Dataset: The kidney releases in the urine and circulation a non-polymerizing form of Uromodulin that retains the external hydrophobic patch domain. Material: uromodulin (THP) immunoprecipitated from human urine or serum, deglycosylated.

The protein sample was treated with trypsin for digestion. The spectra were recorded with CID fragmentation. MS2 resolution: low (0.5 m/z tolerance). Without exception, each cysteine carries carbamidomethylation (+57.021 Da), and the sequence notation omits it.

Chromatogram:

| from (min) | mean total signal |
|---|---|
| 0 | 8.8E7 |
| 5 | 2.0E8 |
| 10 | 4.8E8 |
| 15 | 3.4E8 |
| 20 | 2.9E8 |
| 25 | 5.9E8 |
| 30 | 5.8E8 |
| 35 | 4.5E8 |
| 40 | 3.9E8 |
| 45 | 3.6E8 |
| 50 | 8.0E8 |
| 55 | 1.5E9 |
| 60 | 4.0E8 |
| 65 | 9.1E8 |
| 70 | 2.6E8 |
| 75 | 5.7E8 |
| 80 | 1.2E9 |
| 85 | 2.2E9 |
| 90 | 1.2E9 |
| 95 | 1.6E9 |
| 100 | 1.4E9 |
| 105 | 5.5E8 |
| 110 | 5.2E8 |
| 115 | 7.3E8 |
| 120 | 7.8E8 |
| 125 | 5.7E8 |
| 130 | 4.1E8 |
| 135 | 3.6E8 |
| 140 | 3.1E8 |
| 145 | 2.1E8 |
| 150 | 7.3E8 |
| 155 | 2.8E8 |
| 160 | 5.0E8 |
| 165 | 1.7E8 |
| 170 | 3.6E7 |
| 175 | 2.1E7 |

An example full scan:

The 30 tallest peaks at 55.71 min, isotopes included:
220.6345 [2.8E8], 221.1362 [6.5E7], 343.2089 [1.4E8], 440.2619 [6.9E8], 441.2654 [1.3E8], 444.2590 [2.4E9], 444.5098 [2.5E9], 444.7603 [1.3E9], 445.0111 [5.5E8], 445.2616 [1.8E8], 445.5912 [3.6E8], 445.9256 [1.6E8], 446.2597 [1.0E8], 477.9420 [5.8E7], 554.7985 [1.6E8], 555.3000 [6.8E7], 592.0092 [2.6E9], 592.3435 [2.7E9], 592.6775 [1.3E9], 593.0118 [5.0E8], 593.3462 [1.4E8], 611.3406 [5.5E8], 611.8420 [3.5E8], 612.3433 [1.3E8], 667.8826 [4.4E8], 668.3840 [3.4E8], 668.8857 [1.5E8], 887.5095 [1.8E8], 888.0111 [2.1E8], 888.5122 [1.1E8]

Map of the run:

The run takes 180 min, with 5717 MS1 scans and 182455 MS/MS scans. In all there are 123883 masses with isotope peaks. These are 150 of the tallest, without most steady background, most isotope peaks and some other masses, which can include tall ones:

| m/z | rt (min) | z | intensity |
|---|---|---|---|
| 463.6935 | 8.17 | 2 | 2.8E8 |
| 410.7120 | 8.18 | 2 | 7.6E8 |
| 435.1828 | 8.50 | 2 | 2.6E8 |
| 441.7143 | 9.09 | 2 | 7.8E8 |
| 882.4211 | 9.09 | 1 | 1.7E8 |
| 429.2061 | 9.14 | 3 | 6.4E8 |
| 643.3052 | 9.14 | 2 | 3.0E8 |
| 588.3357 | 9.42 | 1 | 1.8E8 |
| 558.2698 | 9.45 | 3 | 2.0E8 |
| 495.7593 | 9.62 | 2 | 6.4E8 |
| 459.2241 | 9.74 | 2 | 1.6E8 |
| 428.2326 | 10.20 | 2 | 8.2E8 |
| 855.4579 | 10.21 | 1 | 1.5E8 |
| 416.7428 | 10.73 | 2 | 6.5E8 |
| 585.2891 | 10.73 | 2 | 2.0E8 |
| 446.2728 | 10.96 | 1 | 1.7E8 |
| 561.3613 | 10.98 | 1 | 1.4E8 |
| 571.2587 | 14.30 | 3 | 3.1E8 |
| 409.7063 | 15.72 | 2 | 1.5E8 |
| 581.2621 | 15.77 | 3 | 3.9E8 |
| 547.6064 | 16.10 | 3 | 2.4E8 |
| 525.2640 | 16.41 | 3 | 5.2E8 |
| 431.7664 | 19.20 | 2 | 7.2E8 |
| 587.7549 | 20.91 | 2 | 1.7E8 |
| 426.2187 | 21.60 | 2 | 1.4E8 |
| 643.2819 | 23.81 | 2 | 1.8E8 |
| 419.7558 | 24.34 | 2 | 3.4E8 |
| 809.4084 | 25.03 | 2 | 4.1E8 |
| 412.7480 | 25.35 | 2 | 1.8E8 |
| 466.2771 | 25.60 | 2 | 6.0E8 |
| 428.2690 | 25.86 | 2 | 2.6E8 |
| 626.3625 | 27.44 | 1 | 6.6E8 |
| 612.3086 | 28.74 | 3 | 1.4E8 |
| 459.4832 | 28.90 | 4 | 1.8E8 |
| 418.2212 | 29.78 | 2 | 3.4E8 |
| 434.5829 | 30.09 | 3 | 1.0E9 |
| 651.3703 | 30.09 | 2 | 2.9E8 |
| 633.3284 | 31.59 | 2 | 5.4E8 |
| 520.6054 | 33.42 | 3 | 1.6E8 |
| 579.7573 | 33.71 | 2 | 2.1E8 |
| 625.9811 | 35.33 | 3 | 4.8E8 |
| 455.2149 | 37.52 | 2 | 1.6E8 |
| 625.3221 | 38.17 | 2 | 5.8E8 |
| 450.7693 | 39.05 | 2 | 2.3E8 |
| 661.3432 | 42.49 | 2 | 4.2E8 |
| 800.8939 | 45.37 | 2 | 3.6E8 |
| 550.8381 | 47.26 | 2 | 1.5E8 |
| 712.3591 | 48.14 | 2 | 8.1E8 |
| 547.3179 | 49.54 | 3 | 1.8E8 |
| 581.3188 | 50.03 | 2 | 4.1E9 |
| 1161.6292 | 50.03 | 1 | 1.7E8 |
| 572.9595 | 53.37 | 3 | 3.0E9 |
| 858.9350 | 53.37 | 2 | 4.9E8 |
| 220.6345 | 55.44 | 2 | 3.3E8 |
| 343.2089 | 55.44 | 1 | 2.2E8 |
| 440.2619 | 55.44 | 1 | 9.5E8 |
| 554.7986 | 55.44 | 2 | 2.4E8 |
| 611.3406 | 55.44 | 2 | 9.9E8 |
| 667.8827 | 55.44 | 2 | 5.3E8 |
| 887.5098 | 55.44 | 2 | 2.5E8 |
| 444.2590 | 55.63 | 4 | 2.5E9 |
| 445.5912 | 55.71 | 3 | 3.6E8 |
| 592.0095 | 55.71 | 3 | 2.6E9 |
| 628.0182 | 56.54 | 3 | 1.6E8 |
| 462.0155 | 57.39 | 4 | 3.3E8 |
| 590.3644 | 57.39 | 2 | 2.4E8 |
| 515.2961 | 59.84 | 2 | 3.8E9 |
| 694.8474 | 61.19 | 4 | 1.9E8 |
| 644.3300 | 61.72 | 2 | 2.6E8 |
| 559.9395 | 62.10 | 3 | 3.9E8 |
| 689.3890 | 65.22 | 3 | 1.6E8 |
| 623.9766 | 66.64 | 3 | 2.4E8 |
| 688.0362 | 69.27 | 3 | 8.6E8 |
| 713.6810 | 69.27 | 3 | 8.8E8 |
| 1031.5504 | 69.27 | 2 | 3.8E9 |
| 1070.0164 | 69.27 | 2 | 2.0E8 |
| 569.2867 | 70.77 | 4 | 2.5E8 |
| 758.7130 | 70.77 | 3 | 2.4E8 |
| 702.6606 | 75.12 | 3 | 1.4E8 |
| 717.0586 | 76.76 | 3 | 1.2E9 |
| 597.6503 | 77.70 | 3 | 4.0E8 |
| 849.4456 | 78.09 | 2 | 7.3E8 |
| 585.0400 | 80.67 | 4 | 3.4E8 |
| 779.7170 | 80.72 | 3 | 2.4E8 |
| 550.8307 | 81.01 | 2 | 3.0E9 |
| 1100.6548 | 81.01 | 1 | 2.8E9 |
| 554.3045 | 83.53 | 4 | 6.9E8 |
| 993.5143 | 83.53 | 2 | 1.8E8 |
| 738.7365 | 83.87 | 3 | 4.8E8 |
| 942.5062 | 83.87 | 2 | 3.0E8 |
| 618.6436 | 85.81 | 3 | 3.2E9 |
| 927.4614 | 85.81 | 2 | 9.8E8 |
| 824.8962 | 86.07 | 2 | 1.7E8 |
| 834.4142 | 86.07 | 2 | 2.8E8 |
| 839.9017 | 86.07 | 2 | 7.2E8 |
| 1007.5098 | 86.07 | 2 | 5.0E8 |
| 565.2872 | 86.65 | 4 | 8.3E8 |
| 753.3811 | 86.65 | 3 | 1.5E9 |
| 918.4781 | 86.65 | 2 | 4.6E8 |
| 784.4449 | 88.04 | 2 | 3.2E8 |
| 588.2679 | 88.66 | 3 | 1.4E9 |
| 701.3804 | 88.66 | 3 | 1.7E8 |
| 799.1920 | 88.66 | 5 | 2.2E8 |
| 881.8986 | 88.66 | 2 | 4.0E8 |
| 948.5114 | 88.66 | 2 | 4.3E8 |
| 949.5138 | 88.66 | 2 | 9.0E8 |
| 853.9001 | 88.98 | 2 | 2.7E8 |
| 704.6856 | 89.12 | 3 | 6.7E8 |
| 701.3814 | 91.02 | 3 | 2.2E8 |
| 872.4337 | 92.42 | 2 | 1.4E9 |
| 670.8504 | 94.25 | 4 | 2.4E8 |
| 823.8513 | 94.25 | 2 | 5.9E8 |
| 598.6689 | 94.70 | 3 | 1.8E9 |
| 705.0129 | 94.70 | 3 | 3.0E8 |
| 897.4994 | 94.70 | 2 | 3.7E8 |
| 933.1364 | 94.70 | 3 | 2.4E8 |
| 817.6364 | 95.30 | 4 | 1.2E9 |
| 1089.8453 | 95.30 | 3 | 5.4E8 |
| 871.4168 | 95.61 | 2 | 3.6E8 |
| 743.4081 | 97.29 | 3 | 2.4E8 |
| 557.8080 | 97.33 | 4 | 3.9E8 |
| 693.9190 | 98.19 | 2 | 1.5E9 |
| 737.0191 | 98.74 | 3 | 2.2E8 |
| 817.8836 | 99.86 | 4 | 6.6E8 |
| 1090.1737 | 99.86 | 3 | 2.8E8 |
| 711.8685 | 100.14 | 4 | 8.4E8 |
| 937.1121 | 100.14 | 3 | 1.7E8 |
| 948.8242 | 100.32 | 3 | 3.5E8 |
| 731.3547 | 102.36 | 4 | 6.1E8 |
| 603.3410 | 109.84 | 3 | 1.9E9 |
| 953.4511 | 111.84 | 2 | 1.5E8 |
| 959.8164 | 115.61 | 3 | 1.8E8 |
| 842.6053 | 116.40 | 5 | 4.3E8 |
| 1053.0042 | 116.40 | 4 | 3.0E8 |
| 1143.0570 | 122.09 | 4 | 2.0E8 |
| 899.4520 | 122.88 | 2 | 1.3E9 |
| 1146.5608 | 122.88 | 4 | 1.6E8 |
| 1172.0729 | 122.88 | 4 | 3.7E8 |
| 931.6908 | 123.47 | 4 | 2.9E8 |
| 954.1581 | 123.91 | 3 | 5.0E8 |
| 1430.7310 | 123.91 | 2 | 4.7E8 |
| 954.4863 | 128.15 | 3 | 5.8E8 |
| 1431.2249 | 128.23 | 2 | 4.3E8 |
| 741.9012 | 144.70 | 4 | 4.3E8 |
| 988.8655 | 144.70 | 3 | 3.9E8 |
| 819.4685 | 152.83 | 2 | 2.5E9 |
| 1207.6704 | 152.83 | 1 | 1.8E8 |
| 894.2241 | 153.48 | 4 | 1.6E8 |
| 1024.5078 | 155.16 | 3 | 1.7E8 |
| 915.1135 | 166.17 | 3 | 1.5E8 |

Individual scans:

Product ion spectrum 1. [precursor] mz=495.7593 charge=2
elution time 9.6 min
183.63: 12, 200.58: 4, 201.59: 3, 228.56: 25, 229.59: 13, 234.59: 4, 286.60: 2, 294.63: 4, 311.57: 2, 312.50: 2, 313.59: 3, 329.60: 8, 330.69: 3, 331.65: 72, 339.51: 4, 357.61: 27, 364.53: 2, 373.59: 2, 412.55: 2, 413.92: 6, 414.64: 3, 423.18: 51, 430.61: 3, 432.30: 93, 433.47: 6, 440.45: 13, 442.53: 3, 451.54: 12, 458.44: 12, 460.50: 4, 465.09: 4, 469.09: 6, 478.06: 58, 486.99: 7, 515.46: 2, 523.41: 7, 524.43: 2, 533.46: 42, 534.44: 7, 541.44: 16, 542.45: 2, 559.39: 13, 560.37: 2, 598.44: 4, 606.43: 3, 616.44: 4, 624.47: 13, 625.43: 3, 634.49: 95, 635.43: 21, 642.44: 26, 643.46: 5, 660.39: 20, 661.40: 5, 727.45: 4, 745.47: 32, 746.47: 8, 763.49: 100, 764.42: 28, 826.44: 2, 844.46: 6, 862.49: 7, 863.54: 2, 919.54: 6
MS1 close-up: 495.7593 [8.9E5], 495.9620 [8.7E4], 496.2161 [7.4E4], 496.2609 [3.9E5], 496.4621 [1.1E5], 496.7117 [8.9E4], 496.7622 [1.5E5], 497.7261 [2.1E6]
Fragment annotation:
228.56 b3
331.65 y3
357.61 b4
432.30 y4
433.47 y4 13C
440.45 b5-H2O
451.54 y9-H2O^2
458.44 b5
515.46 y5-H2O
533.46 y5
534.44 y5 13C
541.44 b6-H2O
542.45 b6-H2O 13C
559.39 b6
560.37 b6 13C
616.44 y6-H2O
634.49 y6
635.43 y6 13C
642.44 b7-H2O
643.46 b7-H2O 13C
660.39 b7
661.40 b7 13C
763.49 y7
764.42 y7 13C
826.44 b9-H2O
862.49 y8
863.54 y8 13C
919.54 y9
Possible sequences:
1. AGVETTTPSK (very high, 99%)
Protein: Immunoglobulin lambda constant 2 (IGLC2, P0DOY2) (or a close relative)

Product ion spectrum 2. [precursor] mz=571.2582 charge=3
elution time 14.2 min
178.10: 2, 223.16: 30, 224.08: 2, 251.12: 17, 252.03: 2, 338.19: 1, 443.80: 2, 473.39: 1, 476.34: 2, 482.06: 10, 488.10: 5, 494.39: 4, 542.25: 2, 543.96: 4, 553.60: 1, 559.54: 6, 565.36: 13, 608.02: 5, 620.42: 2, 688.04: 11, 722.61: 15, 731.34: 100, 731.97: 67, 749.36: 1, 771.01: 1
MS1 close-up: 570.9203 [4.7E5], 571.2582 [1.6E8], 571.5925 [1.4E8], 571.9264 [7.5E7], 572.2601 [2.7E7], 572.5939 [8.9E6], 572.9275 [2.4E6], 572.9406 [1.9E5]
Fragment annotation:
223.16 a2
251.12 b2
338.19 b3
476.34 y4
482.06 b8^2 or y13-H2O^3
488.10 y13^3
494.39 y9^2
542.25 y14^3
543.96 y10^2
565.36 prec-H2O^3
608.02 y11^2
620.42 y6
688.04 y12^2
722.61 y13-H2O^2
731.34 y13^2
Possible sequences:
1. SYSCQVTHEGSTVEK (very high, 99%)
Protein: Immunoglobulin lambda-1 light chain (P0DOX8) (or a close relative)

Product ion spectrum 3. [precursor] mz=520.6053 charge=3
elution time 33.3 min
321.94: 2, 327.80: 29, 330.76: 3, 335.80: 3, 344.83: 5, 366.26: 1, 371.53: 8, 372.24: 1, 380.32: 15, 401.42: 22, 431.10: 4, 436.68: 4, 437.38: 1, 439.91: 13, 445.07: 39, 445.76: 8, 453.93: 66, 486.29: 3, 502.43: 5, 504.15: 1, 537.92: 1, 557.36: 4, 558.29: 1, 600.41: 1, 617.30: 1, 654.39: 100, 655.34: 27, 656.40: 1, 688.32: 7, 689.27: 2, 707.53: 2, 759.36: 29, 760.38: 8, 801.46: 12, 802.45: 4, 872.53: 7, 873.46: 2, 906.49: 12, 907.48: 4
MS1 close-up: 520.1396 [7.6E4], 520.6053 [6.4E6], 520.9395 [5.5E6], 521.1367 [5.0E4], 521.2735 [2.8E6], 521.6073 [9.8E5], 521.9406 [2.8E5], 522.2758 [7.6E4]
Fragment annotation:
327.80 y6^2
344.83 b6^2
380.32 b7^2
401.42 y7^2
436.68 y8^2
445.07 b8-H2O^2 or b8-NH3^2
453.93 b8^2
486.29 y4
502.43 b9^2
557.36 y5
558.29 y5 13C
617.30 b5
654.39 y6
655.34 y6 13C
688.32 b6
689.27 b6 13C
759.36 b7
760.38 b7 13C
801.46 y7
802.45 y7 13C
872.53 y8
873.46 y8 13C
906.49 b8
907.48 b8 13C
Possible sequences:
1. CRVNSAAFPAPIEK (very high, 99%)

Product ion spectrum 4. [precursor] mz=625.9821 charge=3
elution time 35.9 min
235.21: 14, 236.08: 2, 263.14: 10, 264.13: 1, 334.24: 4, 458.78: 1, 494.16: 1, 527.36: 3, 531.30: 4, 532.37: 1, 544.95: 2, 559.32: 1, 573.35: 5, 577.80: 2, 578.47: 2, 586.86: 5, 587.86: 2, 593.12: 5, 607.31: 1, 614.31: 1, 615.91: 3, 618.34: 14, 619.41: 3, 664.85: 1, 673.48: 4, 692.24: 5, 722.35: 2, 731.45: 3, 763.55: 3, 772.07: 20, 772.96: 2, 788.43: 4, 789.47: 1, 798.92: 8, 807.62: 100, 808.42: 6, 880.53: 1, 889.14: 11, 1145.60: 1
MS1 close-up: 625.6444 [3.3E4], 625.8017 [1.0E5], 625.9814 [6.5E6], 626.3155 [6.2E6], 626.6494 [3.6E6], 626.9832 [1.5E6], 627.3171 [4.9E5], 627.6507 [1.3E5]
Fragment annotation:
235.21 a2
263.14 b2
334.24 b3
494.16 b4
527.36 y10^2
531.30 y5
532.37 y5 13C
544.95 b9^2
573.35 b10^2
577.80 y11^2
593.12 y16^3
618.34 y6
619.41 y6 13C
673.48 b12^2
722.35 b6
731.45 y7
772.07 y14^2
788.43 y8
789.47 y8 13C
807.62 y15^2
889.14 y16^2
1145.60 b10
Possible sequences:
1. VYACEVTHQGLSSPVTK (very high, 99%)
Protein: Immunoglobulin kappa light chain (P0DOX7) (or a close relative)

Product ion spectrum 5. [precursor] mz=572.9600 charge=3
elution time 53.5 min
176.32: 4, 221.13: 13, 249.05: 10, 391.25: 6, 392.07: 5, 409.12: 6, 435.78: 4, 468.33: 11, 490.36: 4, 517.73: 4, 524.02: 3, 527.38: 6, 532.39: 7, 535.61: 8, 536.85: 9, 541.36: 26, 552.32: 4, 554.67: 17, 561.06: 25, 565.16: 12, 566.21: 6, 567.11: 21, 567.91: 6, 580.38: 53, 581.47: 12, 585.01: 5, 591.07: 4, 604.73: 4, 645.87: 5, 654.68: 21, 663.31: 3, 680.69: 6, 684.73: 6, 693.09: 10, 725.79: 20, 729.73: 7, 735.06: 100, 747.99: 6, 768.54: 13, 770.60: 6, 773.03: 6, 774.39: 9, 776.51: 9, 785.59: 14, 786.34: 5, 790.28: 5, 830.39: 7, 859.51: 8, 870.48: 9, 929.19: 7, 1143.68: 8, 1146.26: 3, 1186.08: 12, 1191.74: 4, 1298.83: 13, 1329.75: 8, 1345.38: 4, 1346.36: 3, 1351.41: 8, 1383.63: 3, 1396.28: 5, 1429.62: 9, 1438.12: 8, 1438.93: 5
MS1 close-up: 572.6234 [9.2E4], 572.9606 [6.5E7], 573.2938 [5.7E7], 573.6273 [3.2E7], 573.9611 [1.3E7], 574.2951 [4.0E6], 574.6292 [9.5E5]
Fragment annotation:
221.13 a2
249.05 b2
391.25 b3-H2O
409.12 b3
435.78 y8^2
490.36 y13^3
532.39 b9^2
541.36 y5
554.67 y10^2
567.11 prec-H2O^3
645.87 y12-H2O^2
654.68 y12^2 or y6
725.79 y13-H2O^2
735.06 y13^2
776.51 y14-H2O^2
785.59 y14^2
870.48 y8
Possible sequences:
1. FTCTVTHTDLPSPLK (very high, 99%)
Protein: Immunoglobulin heavy constant mu (IGHM, P01871) (or a close relative)

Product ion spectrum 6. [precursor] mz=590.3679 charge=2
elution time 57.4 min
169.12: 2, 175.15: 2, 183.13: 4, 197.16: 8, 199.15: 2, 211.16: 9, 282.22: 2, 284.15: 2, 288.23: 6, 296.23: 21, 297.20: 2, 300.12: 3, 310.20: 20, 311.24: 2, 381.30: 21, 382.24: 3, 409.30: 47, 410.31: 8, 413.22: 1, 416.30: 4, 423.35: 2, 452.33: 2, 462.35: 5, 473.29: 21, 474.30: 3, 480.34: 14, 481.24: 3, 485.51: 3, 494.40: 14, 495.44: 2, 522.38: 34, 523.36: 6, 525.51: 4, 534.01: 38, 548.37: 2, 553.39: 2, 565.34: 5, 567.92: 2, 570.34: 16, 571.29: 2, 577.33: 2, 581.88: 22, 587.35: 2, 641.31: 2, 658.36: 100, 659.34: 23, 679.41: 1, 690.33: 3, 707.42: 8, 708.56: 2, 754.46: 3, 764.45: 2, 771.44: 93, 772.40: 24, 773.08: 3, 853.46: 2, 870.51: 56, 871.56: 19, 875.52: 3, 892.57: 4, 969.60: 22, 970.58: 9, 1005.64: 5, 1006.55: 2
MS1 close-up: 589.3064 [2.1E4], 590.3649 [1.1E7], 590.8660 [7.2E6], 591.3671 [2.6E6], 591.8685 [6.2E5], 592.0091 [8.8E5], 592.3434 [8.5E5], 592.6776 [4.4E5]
Fragment annotation:
175.15 y1
183.13 a2
211.16 b2
282.22 a3
288.23 y2
310.20 b3
381.30 a4
409.30 b4
410.31 b4 13C
416.30 y3
473.29 y4
474.30 y4 13C
485.51 y9^2
494.40 a5
522.38 b5
523.36 b5 13C
534.01 y10^2
570.34 y5-NH3
571.29 y5-NH3 13C
587.35 y5
641.31 y6-NH3
658.36 y6
659.34 y6 13C
707.42 b7
708.56 b7 13C
754.46 y7-NH3
764.45 b8
771.44 y7
772.40 y7 13C
870.51 y8
871.56 y8 13C
875.52 b9-NH3
892.57 b9
969.60 y9
970.58 y9 13C
1005.64 b10
1006.55 b10 13C
Possible sequences:
1. LPVVLANGQIR (very high, 99%)
Protein: IgGFc-binding protein (FCGBP, Q9Y6R7)

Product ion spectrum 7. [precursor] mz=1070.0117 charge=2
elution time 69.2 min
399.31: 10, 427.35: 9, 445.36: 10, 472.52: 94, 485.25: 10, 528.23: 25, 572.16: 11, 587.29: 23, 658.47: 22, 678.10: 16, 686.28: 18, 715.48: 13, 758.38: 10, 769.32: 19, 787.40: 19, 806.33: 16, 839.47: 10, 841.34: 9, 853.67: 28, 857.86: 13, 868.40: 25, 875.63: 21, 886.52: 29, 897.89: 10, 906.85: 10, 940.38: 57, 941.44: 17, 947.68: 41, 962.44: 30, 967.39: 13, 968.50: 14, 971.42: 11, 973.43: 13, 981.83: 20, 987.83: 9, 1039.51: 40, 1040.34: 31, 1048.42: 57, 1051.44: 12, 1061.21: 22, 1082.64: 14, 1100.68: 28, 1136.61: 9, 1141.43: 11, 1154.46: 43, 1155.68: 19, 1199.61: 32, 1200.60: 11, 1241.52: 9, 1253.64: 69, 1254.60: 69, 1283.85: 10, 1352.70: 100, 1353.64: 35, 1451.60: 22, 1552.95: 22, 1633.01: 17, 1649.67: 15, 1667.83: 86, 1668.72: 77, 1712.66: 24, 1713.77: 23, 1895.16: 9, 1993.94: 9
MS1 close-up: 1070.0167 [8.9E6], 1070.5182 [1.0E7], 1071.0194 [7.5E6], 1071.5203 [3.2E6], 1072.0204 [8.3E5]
Fragment annotation:
399.31 a4
427.35 b4
472.52 y4
528.23 b5
587.29 y5
769.32 b7-H2O
787.40 b7
806.33 y14^2
853.67 y7
868.40 b8-H2O
886.52 b8
906.85 y16^2
940.38 y8
941.44 y8 13C
947.68 b17^2
967.39 b9-H2O
1039.51 y9
1040.34 y9 13C
1061.21 prec-H2O^2
1082.64 b10-H2O
1100.68 b10
1136.61 y10-H2O
1154.46 y10
1199.61 b11
1200.60 b11 13C
1253.64 y11
1352.70 y12
1353.64 y12 13C
1451.60 y13
1552.95 b14
1649.67 b15-H2O
1667.83 b15
1668.72 b15 13C
1712.66 y15
1713.77 y15 13C
Possible sequences:
1. TPEVTCVVVDVSHEDPEVK (high, 90%)
Protein: Immunoglobulin gamma-1 heavy chain (P0DOX5) (or a close relative)

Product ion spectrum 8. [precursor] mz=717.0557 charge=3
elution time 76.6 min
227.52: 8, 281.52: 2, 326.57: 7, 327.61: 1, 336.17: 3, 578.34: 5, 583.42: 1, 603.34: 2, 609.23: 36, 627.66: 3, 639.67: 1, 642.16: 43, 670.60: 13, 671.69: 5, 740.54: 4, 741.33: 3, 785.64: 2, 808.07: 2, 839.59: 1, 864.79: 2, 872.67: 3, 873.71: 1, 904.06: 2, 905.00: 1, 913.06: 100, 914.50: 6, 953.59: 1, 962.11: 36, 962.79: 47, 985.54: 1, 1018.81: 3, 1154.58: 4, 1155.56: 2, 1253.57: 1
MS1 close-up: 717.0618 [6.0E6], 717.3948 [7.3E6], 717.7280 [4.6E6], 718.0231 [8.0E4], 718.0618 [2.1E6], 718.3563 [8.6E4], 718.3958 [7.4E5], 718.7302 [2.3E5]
Fragment annotation:
227.52 b2
326.57 b3
336.17 y6^2
642.16 y17^3
670.60 y6
671.69 y6 13C
740.54 b13^2
785.64 y7
872.67 y8
873.71 y8 13C
962.11 y17^2
1018.81 y18^2
Possible sequences:
1. IIVPLNNREN[+0.9840]ISDPTSPLR (low, 40%)
2. IIVPLNN[+0.9840]RENISDPTSPLR (very low, 25%)
3. IIVPLN[+0.9840]NRENISDPTSPLR (very low, 15%)
4. none of these (very low, 20%)
Protein: Immunoglobulin J chain (JCHAIN, P01591), if the peptide is right

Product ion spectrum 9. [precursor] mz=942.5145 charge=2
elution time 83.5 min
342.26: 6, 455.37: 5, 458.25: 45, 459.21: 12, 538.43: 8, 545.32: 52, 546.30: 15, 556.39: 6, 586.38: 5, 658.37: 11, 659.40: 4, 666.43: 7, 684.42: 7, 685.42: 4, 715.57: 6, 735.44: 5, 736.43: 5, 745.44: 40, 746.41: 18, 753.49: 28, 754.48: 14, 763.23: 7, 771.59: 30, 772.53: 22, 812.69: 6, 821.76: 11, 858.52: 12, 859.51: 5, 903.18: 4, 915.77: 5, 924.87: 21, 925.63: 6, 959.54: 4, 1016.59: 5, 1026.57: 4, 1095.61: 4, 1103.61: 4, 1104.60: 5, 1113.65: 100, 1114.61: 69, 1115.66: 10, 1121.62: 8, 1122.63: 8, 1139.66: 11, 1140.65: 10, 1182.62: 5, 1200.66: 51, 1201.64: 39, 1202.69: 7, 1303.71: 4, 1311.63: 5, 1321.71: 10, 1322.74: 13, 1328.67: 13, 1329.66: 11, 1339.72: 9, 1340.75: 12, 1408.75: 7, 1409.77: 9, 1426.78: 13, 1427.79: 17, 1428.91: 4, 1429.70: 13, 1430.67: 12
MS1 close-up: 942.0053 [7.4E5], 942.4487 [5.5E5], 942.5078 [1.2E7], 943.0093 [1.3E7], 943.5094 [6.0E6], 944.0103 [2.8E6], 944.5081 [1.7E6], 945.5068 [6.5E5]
Fragment annotation:
342.26 b3
455.37 b4
458.25 y4
459.21 y4 13C
538.43 b5-H2O
545.32 y5
546.30 y5 13C
556.39 b5
658.37 y6
659.40 y6 13C
666.43 b6-H2O
684.42 b6
685.42 b6 13C
715.57 y14^2
745.44 y7
746.41 y7 13C
753.49 b7-H2O
771.59 b7
821.76 y16^2
858.52 y8
859.51 y8 13C
959.54 y9
1016.59 y10
1026.57 b10
1095.61 y11-H2O
1113.65 y11
1114.61 y11 13C
1121.62 b11-H2O
1139.66 b11
1140.65 b11 13C
1182.62 y12-H2O
1200.66 y12
1201.64 y12 13C
1311.63 y13-NH3
1321.71 b13-H2O
1322.74 b13-NH3
1328.67 y13
1329.66 y13 13C
1339.72 b13
1408.75 b14-H2O
1409.77 b14-NH3
1426.78 b14
1429.70 y14
1430.67 y14 13C
Possible sequences:
1. EIVLTQSPGTLSLSPGER (very high, 99%)
Protein: Immunoglobulin kappa variable 3-20 (IGKV3-20, P01619)

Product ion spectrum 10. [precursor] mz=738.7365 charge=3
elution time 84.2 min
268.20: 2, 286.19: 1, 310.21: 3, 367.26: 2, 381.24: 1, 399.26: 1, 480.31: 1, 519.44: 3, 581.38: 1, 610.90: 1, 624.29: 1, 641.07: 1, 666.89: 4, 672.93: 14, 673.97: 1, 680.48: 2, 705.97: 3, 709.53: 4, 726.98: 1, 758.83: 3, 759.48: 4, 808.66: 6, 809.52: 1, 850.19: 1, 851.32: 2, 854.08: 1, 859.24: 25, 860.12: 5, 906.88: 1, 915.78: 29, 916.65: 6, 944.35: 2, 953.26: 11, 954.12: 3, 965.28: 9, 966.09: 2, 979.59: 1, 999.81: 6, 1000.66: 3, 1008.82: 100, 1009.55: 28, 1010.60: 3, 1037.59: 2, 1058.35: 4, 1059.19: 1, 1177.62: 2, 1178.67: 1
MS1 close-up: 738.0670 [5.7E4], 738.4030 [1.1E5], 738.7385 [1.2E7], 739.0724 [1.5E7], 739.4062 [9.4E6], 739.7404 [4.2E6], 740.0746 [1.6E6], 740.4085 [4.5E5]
Fragment annotation:
268.20 b3-H2O
310.21 y2
367.26 b4-H2O
519.44 y8^2
672.93 y17^3
705.97 y18^3
709.53 y11^2
758.83 y12^2
808.66 y13^2
859.24 y14^2
915.78 y15^2
953.26 b17^2
965.28 y16^2
1008.82 y17^2
1058.35 y18^2
Possible sequences:
1. VVSVLTVVHQDWLNGKEYK (very high, 99%)
Protein: Immunoglobulin heavy constant gamma 2 (IGHG2, P01859)

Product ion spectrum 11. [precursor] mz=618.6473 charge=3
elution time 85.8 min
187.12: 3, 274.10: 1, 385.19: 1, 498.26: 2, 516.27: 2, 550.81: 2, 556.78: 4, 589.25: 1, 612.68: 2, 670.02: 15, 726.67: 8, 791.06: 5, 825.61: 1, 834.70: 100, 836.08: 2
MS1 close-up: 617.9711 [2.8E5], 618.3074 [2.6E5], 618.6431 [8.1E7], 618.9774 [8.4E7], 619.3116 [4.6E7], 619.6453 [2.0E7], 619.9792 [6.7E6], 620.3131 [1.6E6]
Fragment annotation:
274.10 b3
516.27 b5
670.02 y11^2
791.06 y13^2
834.70 y14^2
Possible sequences:
1. SVSELPIMHQDWLNGK (high, 90%)

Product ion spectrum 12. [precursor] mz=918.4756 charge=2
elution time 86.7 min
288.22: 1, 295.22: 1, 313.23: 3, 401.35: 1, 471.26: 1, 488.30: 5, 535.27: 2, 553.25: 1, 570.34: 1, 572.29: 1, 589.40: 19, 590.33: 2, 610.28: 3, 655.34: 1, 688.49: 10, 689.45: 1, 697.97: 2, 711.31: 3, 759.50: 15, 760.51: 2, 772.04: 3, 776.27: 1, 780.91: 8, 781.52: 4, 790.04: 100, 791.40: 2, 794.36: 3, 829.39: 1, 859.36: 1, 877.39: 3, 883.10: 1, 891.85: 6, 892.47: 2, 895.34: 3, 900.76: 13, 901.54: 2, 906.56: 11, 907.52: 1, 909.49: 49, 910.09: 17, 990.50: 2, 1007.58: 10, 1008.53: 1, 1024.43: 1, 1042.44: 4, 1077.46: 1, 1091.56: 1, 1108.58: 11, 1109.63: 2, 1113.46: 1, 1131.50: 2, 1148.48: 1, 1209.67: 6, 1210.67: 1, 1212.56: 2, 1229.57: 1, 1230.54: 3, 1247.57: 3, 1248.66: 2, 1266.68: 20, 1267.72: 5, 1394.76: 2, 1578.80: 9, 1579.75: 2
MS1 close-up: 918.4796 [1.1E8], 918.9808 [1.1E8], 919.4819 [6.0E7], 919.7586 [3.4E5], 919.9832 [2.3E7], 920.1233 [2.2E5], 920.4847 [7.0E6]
Fragment annotation:
288.22 y2
488.30 y4
553.25 b5-NH3
589.40 y5
590.33 y5 13C
610.28 b6-NH3
688.49 y6
689.45 y6 13C
711.31 b7-NH3
759.50 y7
760.51 y7 13C
780.91 y15-H2O^2
790.04 y15^2
829.39 b8
906.56 y8
907.52 y8 13C
909.49 prec-H2O^2
1007.58 y9
1008.53 y9 13C
1077.46 b10
1108.58 y10
1109.63 y10 13C
1131.50 b11-NH3
1148.48 b11
1209.67 y11
1210.67 y11 13C
1229.57 b12-H2O
1230.54 b12-NH3
1247.57 b12
1266.68 y12
1267.72 y12 13C
1578.80 y15
1579.75 y15 13C
Possible sequences:
1. QEPSQGTTTFAVTSILR (very high, 99%)
Protein: Immunoglobulin heavy constant alpha 1 (IGHA1, P01876)

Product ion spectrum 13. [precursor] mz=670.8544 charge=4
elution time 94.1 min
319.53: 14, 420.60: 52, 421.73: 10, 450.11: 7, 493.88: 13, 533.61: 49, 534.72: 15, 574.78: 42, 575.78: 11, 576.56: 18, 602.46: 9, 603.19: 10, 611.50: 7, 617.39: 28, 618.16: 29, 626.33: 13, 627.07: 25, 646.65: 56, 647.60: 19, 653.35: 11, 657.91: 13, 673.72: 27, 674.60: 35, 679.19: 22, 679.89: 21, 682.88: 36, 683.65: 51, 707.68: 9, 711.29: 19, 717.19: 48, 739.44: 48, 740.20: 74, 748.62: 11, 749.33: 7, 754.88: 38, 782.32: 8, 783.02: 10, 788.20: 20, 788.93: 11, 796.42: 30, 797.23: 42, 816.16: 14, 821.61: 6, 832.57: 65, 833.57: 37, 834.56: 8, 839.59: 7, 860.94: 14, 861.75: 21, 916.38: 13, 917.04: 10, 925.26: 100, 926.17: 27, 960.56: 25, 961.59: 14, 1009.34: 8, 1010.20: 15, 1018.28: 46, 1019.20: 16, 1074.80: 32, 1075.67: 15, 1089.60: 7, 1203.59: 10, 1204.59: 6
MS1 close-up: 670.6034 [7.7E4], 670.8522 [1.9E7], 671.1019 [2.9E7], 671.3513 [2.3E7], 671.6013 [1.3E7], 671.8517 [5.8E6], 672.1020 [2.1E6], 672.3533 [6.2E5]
Fragment annotation:
319.53 y3
420.60 y4
421.73 y4 13C
533.61 y5
534.72 y5 13C
574.78 b16^3
617.39 b17^3 or b12-H2O^2
646.65 y6
647.60 y6 13C
682.88 b13^2
707.68 b6
739.44 b14^2
754.88 b20^3
796.42 b15^2
832.57 y7
833.57 y7 13C
916.38 b17-H2O^2
925.26 b17^2
960.56 y8
961.59 y8 13C
1009.34 b18-H2O^2
1018.28 b18^2
1074.80 b19^2
1089.60 y9
1203.59 y10
1204.59 y10 13C
Possible sequences:
1. MVSHHN[+0.9840]LTTGATLINEQWLLTTAK (moderate, 80%)
2. none of these (very low, 20%)
Protein: Haptoglobin-related protein (HPR, P00739) (or a close relative), if the peptide is right

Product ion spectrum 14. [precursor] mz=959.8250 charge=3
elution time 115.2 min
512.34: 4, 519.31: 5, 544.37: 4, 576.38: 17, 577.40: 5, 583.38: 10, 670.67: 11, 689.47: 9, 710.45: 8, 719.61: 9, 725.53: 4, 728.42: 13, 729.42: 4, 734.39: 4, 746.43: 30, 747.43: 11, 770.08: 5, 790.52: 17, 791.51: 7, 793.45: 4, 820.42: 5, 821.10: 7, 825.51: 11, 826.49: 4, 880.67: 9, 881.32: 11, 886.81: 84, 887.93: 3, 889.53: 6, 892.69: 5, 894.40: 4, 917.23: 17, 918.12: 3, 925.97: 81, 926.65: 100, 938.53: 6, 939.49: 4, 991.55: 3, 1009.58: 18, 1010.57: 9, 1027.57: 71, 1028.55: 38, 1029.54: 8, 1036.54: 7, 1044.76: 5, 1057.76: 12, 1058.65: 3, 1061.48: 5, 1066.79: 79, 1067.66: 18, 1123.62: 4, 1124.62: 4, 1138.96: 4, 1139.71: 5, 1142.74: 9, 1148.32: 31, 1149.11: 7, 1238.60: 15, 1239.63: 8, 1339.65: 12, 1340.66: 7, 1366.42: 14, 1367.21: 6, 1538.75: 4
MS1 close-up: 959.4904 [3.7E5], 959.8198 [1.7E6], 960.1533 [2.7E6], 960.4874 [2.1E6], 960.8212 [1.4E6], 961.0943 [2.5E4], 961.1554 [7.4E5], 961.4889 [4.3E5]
Fragment annotation:
519.31 y4
576.38 y5
577.40 y5 13C
583.38 b6
670.67 b14^2 or y12^2
689.47 y6
728.42 b7-H2O
729.42 b7-H2O 13C
734.39 y13^2
746.43 b7
747.43 b7 13C
790.52 y7
791.51 y7 13C
820.42 b17^2
825.51 b8-H2O
826.49 b8-H2O 13C
889.53 y8
917.23 y18-H2O^2
925.97 y18^2
938.53 b9-H2O
939.49 b9-H2O 13C
1027.57 b10
1028.55 b10 13C
1036.54 y9
1044.76 b21^2
1057.76 y21-H2O^2
1066.79 y21^2
1123.62 y10
1142.74 b23-H2O^2
1148.32 y22^2
1238.60 y11
1239.63 y11 13C
1339.65 y12 or b14
1366.42 b27^2
Possible sequences:
1. TTPPSVYPLAPGSAAQTN[+0.9840]SM[+15.9949]VTLGCLVK (high, 95%)

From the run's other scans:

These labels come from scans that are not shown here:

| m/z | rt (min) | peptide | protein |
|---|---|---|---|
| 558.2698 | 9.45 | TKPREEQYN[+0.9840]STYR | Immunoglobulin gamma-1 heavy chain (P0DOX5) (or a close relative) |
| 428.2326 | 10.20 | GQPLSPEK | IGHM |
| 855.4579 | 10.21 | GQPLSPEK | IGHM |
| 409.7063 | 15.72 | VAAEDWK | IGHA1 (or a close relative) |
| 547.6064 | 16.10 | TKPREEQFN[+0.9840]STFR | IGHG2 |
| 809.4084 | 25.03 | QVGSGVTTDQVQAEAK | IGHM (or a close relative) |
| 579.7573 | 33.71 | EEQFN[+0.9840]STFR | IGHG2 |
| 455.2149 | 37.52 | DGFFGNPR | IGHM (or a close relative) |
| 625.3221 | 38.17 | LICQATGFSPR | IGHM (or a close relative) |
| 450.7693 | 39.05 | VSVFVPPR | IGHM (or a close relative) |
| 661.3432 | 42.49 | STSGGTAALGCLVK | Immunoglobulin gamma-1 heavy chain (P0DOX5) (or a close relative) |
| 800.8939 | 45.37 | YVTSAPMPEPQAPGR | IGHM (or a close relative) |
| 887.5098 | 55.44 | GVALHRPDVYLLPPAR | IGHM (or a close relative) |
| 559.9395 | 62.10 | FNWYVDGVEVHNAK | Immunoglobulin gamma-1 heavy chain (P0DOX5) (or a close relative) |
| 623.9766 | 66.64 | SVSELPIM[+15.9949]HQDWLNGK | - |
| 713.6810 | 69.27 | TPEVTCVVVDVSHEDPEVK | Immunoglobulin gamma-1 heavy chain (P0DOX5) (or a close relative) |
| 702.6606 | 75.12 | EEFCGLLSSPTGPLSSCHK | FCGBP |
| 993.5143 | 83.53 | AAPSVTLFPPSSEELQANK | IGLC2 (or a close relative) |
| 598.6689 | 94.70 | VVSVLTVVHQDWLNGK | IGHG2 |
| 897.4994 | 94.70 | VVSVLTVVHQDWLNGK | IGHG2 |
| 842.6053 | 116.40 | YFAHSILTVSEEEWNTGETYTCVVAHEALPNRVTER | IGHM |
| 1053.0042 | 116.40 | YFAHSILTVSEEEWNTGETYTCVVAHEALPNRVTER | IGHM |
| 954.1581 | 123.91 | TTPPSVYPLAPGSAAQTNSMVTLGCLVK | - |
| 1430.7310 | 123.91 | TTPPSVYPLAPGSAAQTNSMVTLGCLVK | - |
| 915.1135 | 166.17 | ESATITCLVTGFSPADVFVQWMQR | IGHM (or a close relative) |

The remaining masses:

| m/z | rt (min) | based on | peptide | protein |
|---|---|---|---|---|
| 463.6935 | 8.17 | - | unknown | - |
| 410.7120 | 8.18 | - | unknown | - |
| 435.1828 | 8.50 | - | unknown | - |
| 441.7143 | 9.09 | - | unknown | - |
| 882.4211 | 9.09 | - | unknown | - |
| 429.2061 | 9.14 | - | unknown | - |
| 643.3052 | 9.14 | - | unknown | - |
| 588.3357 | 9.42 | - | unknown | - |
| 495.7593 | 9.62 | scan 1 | AGVETTTPSK | IGLC2 (or a close relative) |
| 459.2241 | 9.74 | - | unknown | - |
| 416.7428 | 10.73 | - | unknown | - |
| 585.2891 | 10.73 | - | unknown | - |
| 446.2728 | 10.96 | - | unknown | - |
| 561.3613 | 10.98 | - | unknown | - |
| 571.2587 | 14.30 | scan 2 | SYSCQVTHEGSTVEK | Immunoglobulin lambda-1 light chain (P0DOX8) (or a close relative) |
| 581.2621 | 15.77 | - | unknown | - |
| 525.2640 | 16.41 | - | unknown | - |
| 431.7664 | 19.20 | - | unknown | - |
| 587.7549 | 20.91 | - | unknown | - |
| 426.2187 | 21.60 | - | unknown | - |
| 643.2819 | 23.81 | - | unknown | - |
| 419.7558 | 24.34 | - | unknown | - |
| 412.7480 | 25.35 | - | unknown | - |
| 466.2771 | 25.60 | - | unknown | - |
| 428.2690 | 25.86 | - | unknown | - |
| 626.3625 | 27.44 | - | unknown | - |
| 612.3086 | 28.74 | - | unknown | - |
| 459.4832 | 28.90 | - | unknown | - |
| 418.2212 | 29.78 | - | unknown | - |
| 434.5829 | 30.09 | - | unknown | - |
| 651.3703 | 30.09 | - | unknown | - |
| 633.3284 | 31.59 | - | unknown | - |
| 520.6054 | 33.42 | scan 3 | CRVNSAAFPAPIEK | - |
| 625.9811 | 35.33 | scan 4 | VYACEVTHQGLSSPVTK | Immunoglobulin kappa light chain (P0DOX7) (or a close relative) |
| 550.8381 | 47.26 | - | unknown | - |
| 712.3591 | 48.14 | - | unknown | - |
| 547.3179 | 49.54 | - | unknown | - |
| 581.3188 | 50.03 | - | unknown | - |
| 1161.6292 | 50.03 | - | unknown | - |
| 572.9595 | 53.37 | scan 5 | FTCTVTHTDLPSPLK | IGHM (or a close relative) |
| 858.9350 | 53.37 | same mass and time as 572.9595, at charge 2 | FTCTVTHTDLPSPLK | IGHM (or a close relative) |
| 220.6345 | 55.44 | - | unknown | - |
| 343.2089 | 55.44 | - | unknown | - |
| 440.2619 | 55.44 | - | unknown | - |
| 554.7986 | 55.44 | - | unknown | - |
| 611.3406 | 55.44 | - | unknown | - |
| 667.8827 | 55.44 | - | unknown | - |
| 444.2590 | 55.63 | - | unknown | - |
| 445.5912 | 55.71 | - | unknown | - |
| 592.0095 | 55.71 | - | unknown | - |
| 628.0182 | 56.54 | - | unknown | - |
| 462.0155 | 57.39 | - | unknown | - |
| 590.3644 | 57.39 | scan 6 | LPVVLANGQIR | FCGBP |
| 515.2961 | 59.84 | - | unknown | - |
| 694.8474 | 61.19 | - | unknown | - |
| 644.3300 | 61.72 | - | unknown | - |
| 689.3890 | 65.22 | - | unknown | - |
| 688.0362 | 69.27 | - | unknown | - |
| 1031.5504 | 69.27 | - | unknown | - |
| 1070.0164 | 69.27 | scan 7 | TPEVTCVVVDVSHEDPEVK | Immunoglobulin gamma-1 heavy chain (P0DOX5) (or a close relative) |
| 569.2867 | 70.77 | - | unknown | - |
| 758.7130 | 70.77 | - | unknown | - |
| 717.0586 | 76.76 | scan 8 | IIVPLNNREN[+0.9840]ISDPTSPLR (only a guess) | JCHAIN, if the peptide is right |
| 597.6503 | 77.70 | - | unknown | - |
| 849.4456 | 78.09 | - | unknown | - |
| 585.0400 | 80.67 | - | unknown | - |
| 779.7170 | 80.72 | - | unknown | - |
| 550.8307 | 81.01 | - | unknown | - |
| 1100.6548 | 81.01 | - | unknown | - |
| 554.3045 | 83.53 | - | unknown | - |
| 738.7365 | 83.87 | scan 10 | VVSVLTVVHQDWLNGKEYK | IGHG2 |
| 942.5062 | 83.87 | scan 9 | EIVLTQSPGTLSLSPGER | IGKV3-20 |
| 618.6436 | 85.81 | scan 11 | SVSELPIMHQDWLNGK | - |
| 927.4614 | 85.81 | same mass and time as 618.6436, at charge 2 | SVSELPIMHQDWLNGK | - |
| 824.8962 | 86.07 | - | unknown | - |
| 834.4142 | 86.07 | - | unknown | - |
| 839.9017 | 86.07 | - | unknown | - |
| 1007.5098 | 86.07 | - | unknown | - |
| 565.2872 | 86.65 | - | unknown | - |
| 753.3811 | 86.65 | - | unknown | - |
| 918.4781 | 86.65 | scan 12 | QEPSQGTTTFAVTSILR | IGHA1 |
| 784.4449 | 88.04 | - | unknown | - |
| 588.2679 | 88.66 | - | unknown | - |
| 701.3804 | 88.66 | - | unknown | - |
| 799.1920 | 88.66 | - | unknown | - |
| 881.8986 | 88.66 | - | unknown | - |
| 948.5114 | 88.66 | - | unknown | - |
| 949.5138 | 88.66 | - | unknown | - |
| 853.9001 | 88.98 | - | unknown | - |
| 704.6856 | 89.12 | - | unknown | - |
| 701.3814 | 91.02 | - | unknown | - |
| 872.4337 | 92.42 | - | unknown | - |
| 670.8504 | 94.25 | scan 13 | MVSHHN[+0.9840]LTTGATLINEQWLLTTAK (uncertain) | HPR (or a close relative), if the peptide is right |
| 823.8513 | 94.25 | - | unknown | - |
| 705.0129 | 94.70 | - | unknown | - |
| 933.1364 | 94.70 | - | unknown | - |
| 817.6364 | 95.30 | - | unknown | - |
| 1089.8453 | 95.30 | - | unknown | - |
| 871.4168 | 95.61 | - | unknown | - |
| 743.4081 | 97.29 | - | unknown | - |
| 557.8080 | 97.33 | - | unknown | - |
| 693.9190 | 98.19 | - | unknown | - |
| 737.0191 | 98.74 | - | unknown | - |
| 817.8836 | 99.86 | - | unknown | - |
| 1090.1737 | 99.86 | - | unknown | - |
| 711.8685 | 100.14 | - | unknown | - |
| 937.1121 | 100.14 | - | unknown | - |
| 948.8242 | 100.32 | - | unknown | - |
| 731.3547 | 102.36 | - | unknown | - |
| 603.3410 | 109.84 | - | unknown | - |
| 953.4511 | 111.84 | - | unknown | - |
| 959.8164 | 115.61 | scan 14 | TTPPSVYPLAPGSAAQTN[+0.9840]SM[+15.9949]VTLGCLVK | - |
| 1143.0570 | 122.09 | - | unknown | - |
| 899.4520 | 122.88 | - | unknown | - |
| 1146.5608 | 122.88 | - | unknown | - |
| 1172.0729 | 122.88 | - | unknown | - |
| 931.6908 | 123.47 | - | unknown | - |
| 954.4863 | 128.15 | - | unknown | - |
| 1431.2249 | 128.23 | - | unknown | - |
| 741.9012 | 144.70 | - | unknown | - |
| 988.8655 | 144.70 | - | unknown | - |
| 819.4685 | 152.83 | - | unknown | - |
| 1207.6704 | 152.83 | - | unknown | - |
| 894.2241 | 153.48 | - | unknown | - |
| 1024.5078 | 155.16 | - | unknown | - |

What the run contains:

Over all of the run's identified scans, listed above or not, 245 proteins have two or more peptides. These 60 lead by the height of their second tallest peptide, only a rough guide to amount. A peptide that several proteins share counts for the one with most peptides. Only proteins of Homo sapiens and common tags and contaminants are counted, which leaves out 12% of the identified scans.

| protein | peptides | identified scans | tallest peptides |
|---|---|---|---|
| Immunoglobulin heavy constant mu (IGHM, P01871) | 146 | 1564 | 3.0E9 2.2E9 1.7E9 |
| Immunoglobulin gamma-1 heavy chain (P0DOX5) | 105 | 716 | 1.9E9 8.8E8 4.2E8 |
| Immunoglobulin kappa light chain (P0DOX7) | 46 | 444 | 4.8E8 4.4E8 2.4E8 |
| Immunoglobulin heavy constant gamma 2 (IGHG2, P01859) | 46 | 512 | 6.2E8 3.7E8 3.3E8 |
| Immunoglobulin lambda-1 light chain (P0DOX8) (or a close relative) | 34 | 127 | 1.3E9 3.1E8 8.9E7 |
| Immunoglobulin heavy constant alpha 1 (IGHA1, P01876) | 39 | 414 | 4.6E8 2.6E8 1.5E8 |
| Immunoglobulin lambda constant 2 (IGLC2, P0DOY2) (or a close relative) | 11 | 37 | 6.4E8 1.8E8 1.9E6 |
| IgGFc-binding protein (FCGBP, Q9Y6R7) | 190 | 1009 | 2.4E8 1.6E8 1.4E8 |
| Alpha-2-HS-glycoprotein (AHSG, P12763, Bos taurus), a common contaminant | 27 | 150 | 2.9E8 1.3E8 7.7E7 |
| Haptoglobin-related protein (HPR, P00739) | 39 | 227 | 2.4E8 1.2E8 7.3E7 |
| Immunoglobulin heavy constant gamma 3 (IGHG3, P01860) | 15 | 95 | 1.2E8 1.1E8 3.5E7 |
| Immunoglobulin mu heavy chain (P0DOX6) | 15 | 561 | 4.3E8 1.0E8 8.8E7 |
| Immunoglobulin J chain (JCHAIN, P01591) | 17 | 151 | 1.2E9 6.8E7 6.6E7 |
| CD5 antigen-like (CD5L, O43866) | 23 | 126 | 1.1E8 6.7E7 4.5E7 |
| Albumin (ALB, P02768) | 78 | 330 | 8.2E7 5.4E7 4.6E7 |
| Immunoglobulin kappa variable 3-20 (IGKV3-20, P01619) | 11 | 50 | 3.0E8 3.2E7 5.5E6 |
| Alpha-1-antitrypsin (SERPINA1, P01009) | 36 | 189 | 3.9E7 2.8E7 2.5E7 |
| Albumin (ALB, P02769, Bos taurus), a common contaminant | 46 | 144 | 3.9E7 2.4E7 1.9E7 |
| Immunoglobulin kappa variable 3-11 (IGKV3-11, P04433) | 8 | 27 | 2.2E8 1.6E7 1.5E7 |
| Alpha-2-macroglobulin (A2M, Q7SIH1, Bos taurus), a common contaminant | 68 | 256 | 1.9E7 1.5E7 1.4E7 |
| Complement C3 (C3, P01024) | 82 | 224 | 3.0E7 1.5E7 8.2E6 |
| Immunoglobulin heavy constant gamma 4 (IGHG4, P01861) | 15 | 72 | 8.5E7 1.5E7 6.2E6 |
| Immunoglobulin kappa variable 4-1 (IGKV4-1, P06312) | 5 | 48 | 2.8E7 1.5E7 6.7E6 |
| Immunoglobulin heavy variable 5-51 (IGHV5-51, A0A0C4DH38) | 8 | 16 | 1.8E7 1.5E7 4.6E5 |
| Alpha-1-antichymotrypsin (SERPINA3, P01011) | 30 | 64 | 1.5E7 1.3E7 6.1E6 |
| Keratin, type II cytoskeletal 1 (KRT1, P04264), a common contaminant | 35 | 69 | 1.6E7 1.2E7 5.6E6 |
| Immunoglobulin heavy variable 3-7 (IGHV3-7, P01780) | 10 | 20 | 2.0E7 1.2E7 8.8E6 |
| Alpha-2-macroglobulin (A2M, P01023) | 71 | 177 | 4.8E7 9.8E6 6.9E6 |
| Immunoglobulin kappa variable 2D-28 (IGKV2D-28, P01615) | 5 | 10 | 3.2E7 9.8E6 1.3E6 |
| Clusterin (CLU, P10909) | 26 | 54 | 2.0E7 9.3E6 5.7E6 |
| Fibrinogen gamma chain (FGG, P02679) | 27 | 64 | 1.1E7 9.0E6 5.0E6 |
| Immunoglobulin heavy variable 3-74 (IGHV3-74, A0A0B4J1X5) | 5 | 17 | 1.2E7 8.8E6 5.0E5 |
| Hemoglobin fetal subunit beta (P02081, Bos taurus), a common contaminant | 15 | 34 | 1.8E7 8.5E6 2.2E6 |
| Immunoglobulin alpha-2 heavy chain (P0DOX2) | 15 | 57 | 1.1E7 8.2E6 7.6E6 |
| Uromodulin (UMOD, P07911) | 18 | 36 | 2.3E7 8.0E6 3.7E6 |
| Haptoglobin (HP, P00738) | 12 | 28 | 1.6E7 7.9E6 2.3E6 |
| Alpha-S1-casein (CSN1S1, P02662, Bos taurus), a common contaminant | 9 | 35 | 7.3E6 7.2E6 2.2E6 |
| Ficolin-2 (FCN2, Q15485) | 15 | 41 | 2.9E7 6.8E6 5.3E6 |
| Galectin-3-binding protein (LGALS3BP, Q08380) | 20 | 33 | 7.5E6 6.7E6 4.6E6 |
| Complement C4-B (C4B, P0C0L5) | 57 | 125 | 7.0E6 6.6E6 5.9E6 |
| Immunoglobulin lambda variable 1-44 (IGLV1-44, P01699) | 8 | 9 | 8.9E6 6.3E6 2.9E6 |
| Fibrinogen beta chain (FGB, P02675) | 33 | 85 | 1.7E7 6.2E6 2.7E6 |
| Immunoglobulin kappa variable 3-15 (IGKV3-15, P01624) (or a close relative) | 5 | 28 | 1.5E7 5.8E6 4.2E5 |
| Immunoglobulin kappa variable 1-27 (IGKV1-27, A0A075B6S5) | 8 | 38 | 5.7E6 5.4E6 9.8E5 |
| Immunoglobulin kappa variable 1-39 (IGKV1-39, P01597) | 4 | 18 | 1.5E7 5.1E6 1.8E6 |
| Immunoglobulin kappa variable 2-24 (IGKV2-24, A0A0C4DH68) (or a close relative) | 3 | 9 | 6.5E6 4.9E6 2.2E6 |
| Immunoglobulin heavy variable 4-59 (IGHV4-59, P01825) (or a close relative) | 7 | 23 | 4.8E6 4.0E6 1.3E6 |
| Keratin, type II cytoskeletal 2 epidermal (KRT2, P35908), a common contaminant | 20 | 28 | 5.2E6 3.8E6 1.3E6 |
| Immunoglobulin lambda variable 3-19 (IGLV3-19, P01714) | 5 | 17 | 6.2E6 3.8E6 4.4E4 |
| Immunoglobulin lambda variable 3-21 (IGLV3-21, P80748) | 8 | 16 | 5.8E6 3.8E6 3.0E6 |
| Apolipoprotein A-I (APOA1, P15497, Bos taurus), a common contaminant | 16 | 21 | 3.6E6 3.5E6 2.1E6 |
| Apolipoprotein A-II (APOA2, P02652) | 9 | 20 | 4.0E6 3.4E6 2.8E6 |
| Heat shock protein HSP 90-alpha (HSP90AA1, P07900) | 10 | 17 | 5.3E6 3.4E6 4.7E5 |
| Keratin, type I cytoskeletal 10 (KRT10, P13645), a common contaminant | 26 | 46 | 3.9E6 3.1E6 1.7E6 |
| Complement C1r subcomponent (C1R, P00736) | 20 | 38 | 3.2E6 3.1E6 1.8E6 |
| Transthyretin (TTR, P02766) | 11 | 28 | 1.1E7 3.1E6 1.2E6 |
| Immunoglobulin heavy variable 3-72 (IGHV3-72, A0A0B4J1Y9) | 7 | 11 | 7.6E6 3.1E6 2.2E6 |
| Complement component C9 (C9, P02748) | 22 | 32 | 1.9E7 3.0E6 2.9E6 |
| Angiotensinogen (AGT, P01019) | 10 | 24 | 3.8E6 2.9E6 1.4E6 |
| Fibrinogen alpha chain (FGA, P02671) | 16 | 34 | 3.1E6 2.7E6 2.4E6 |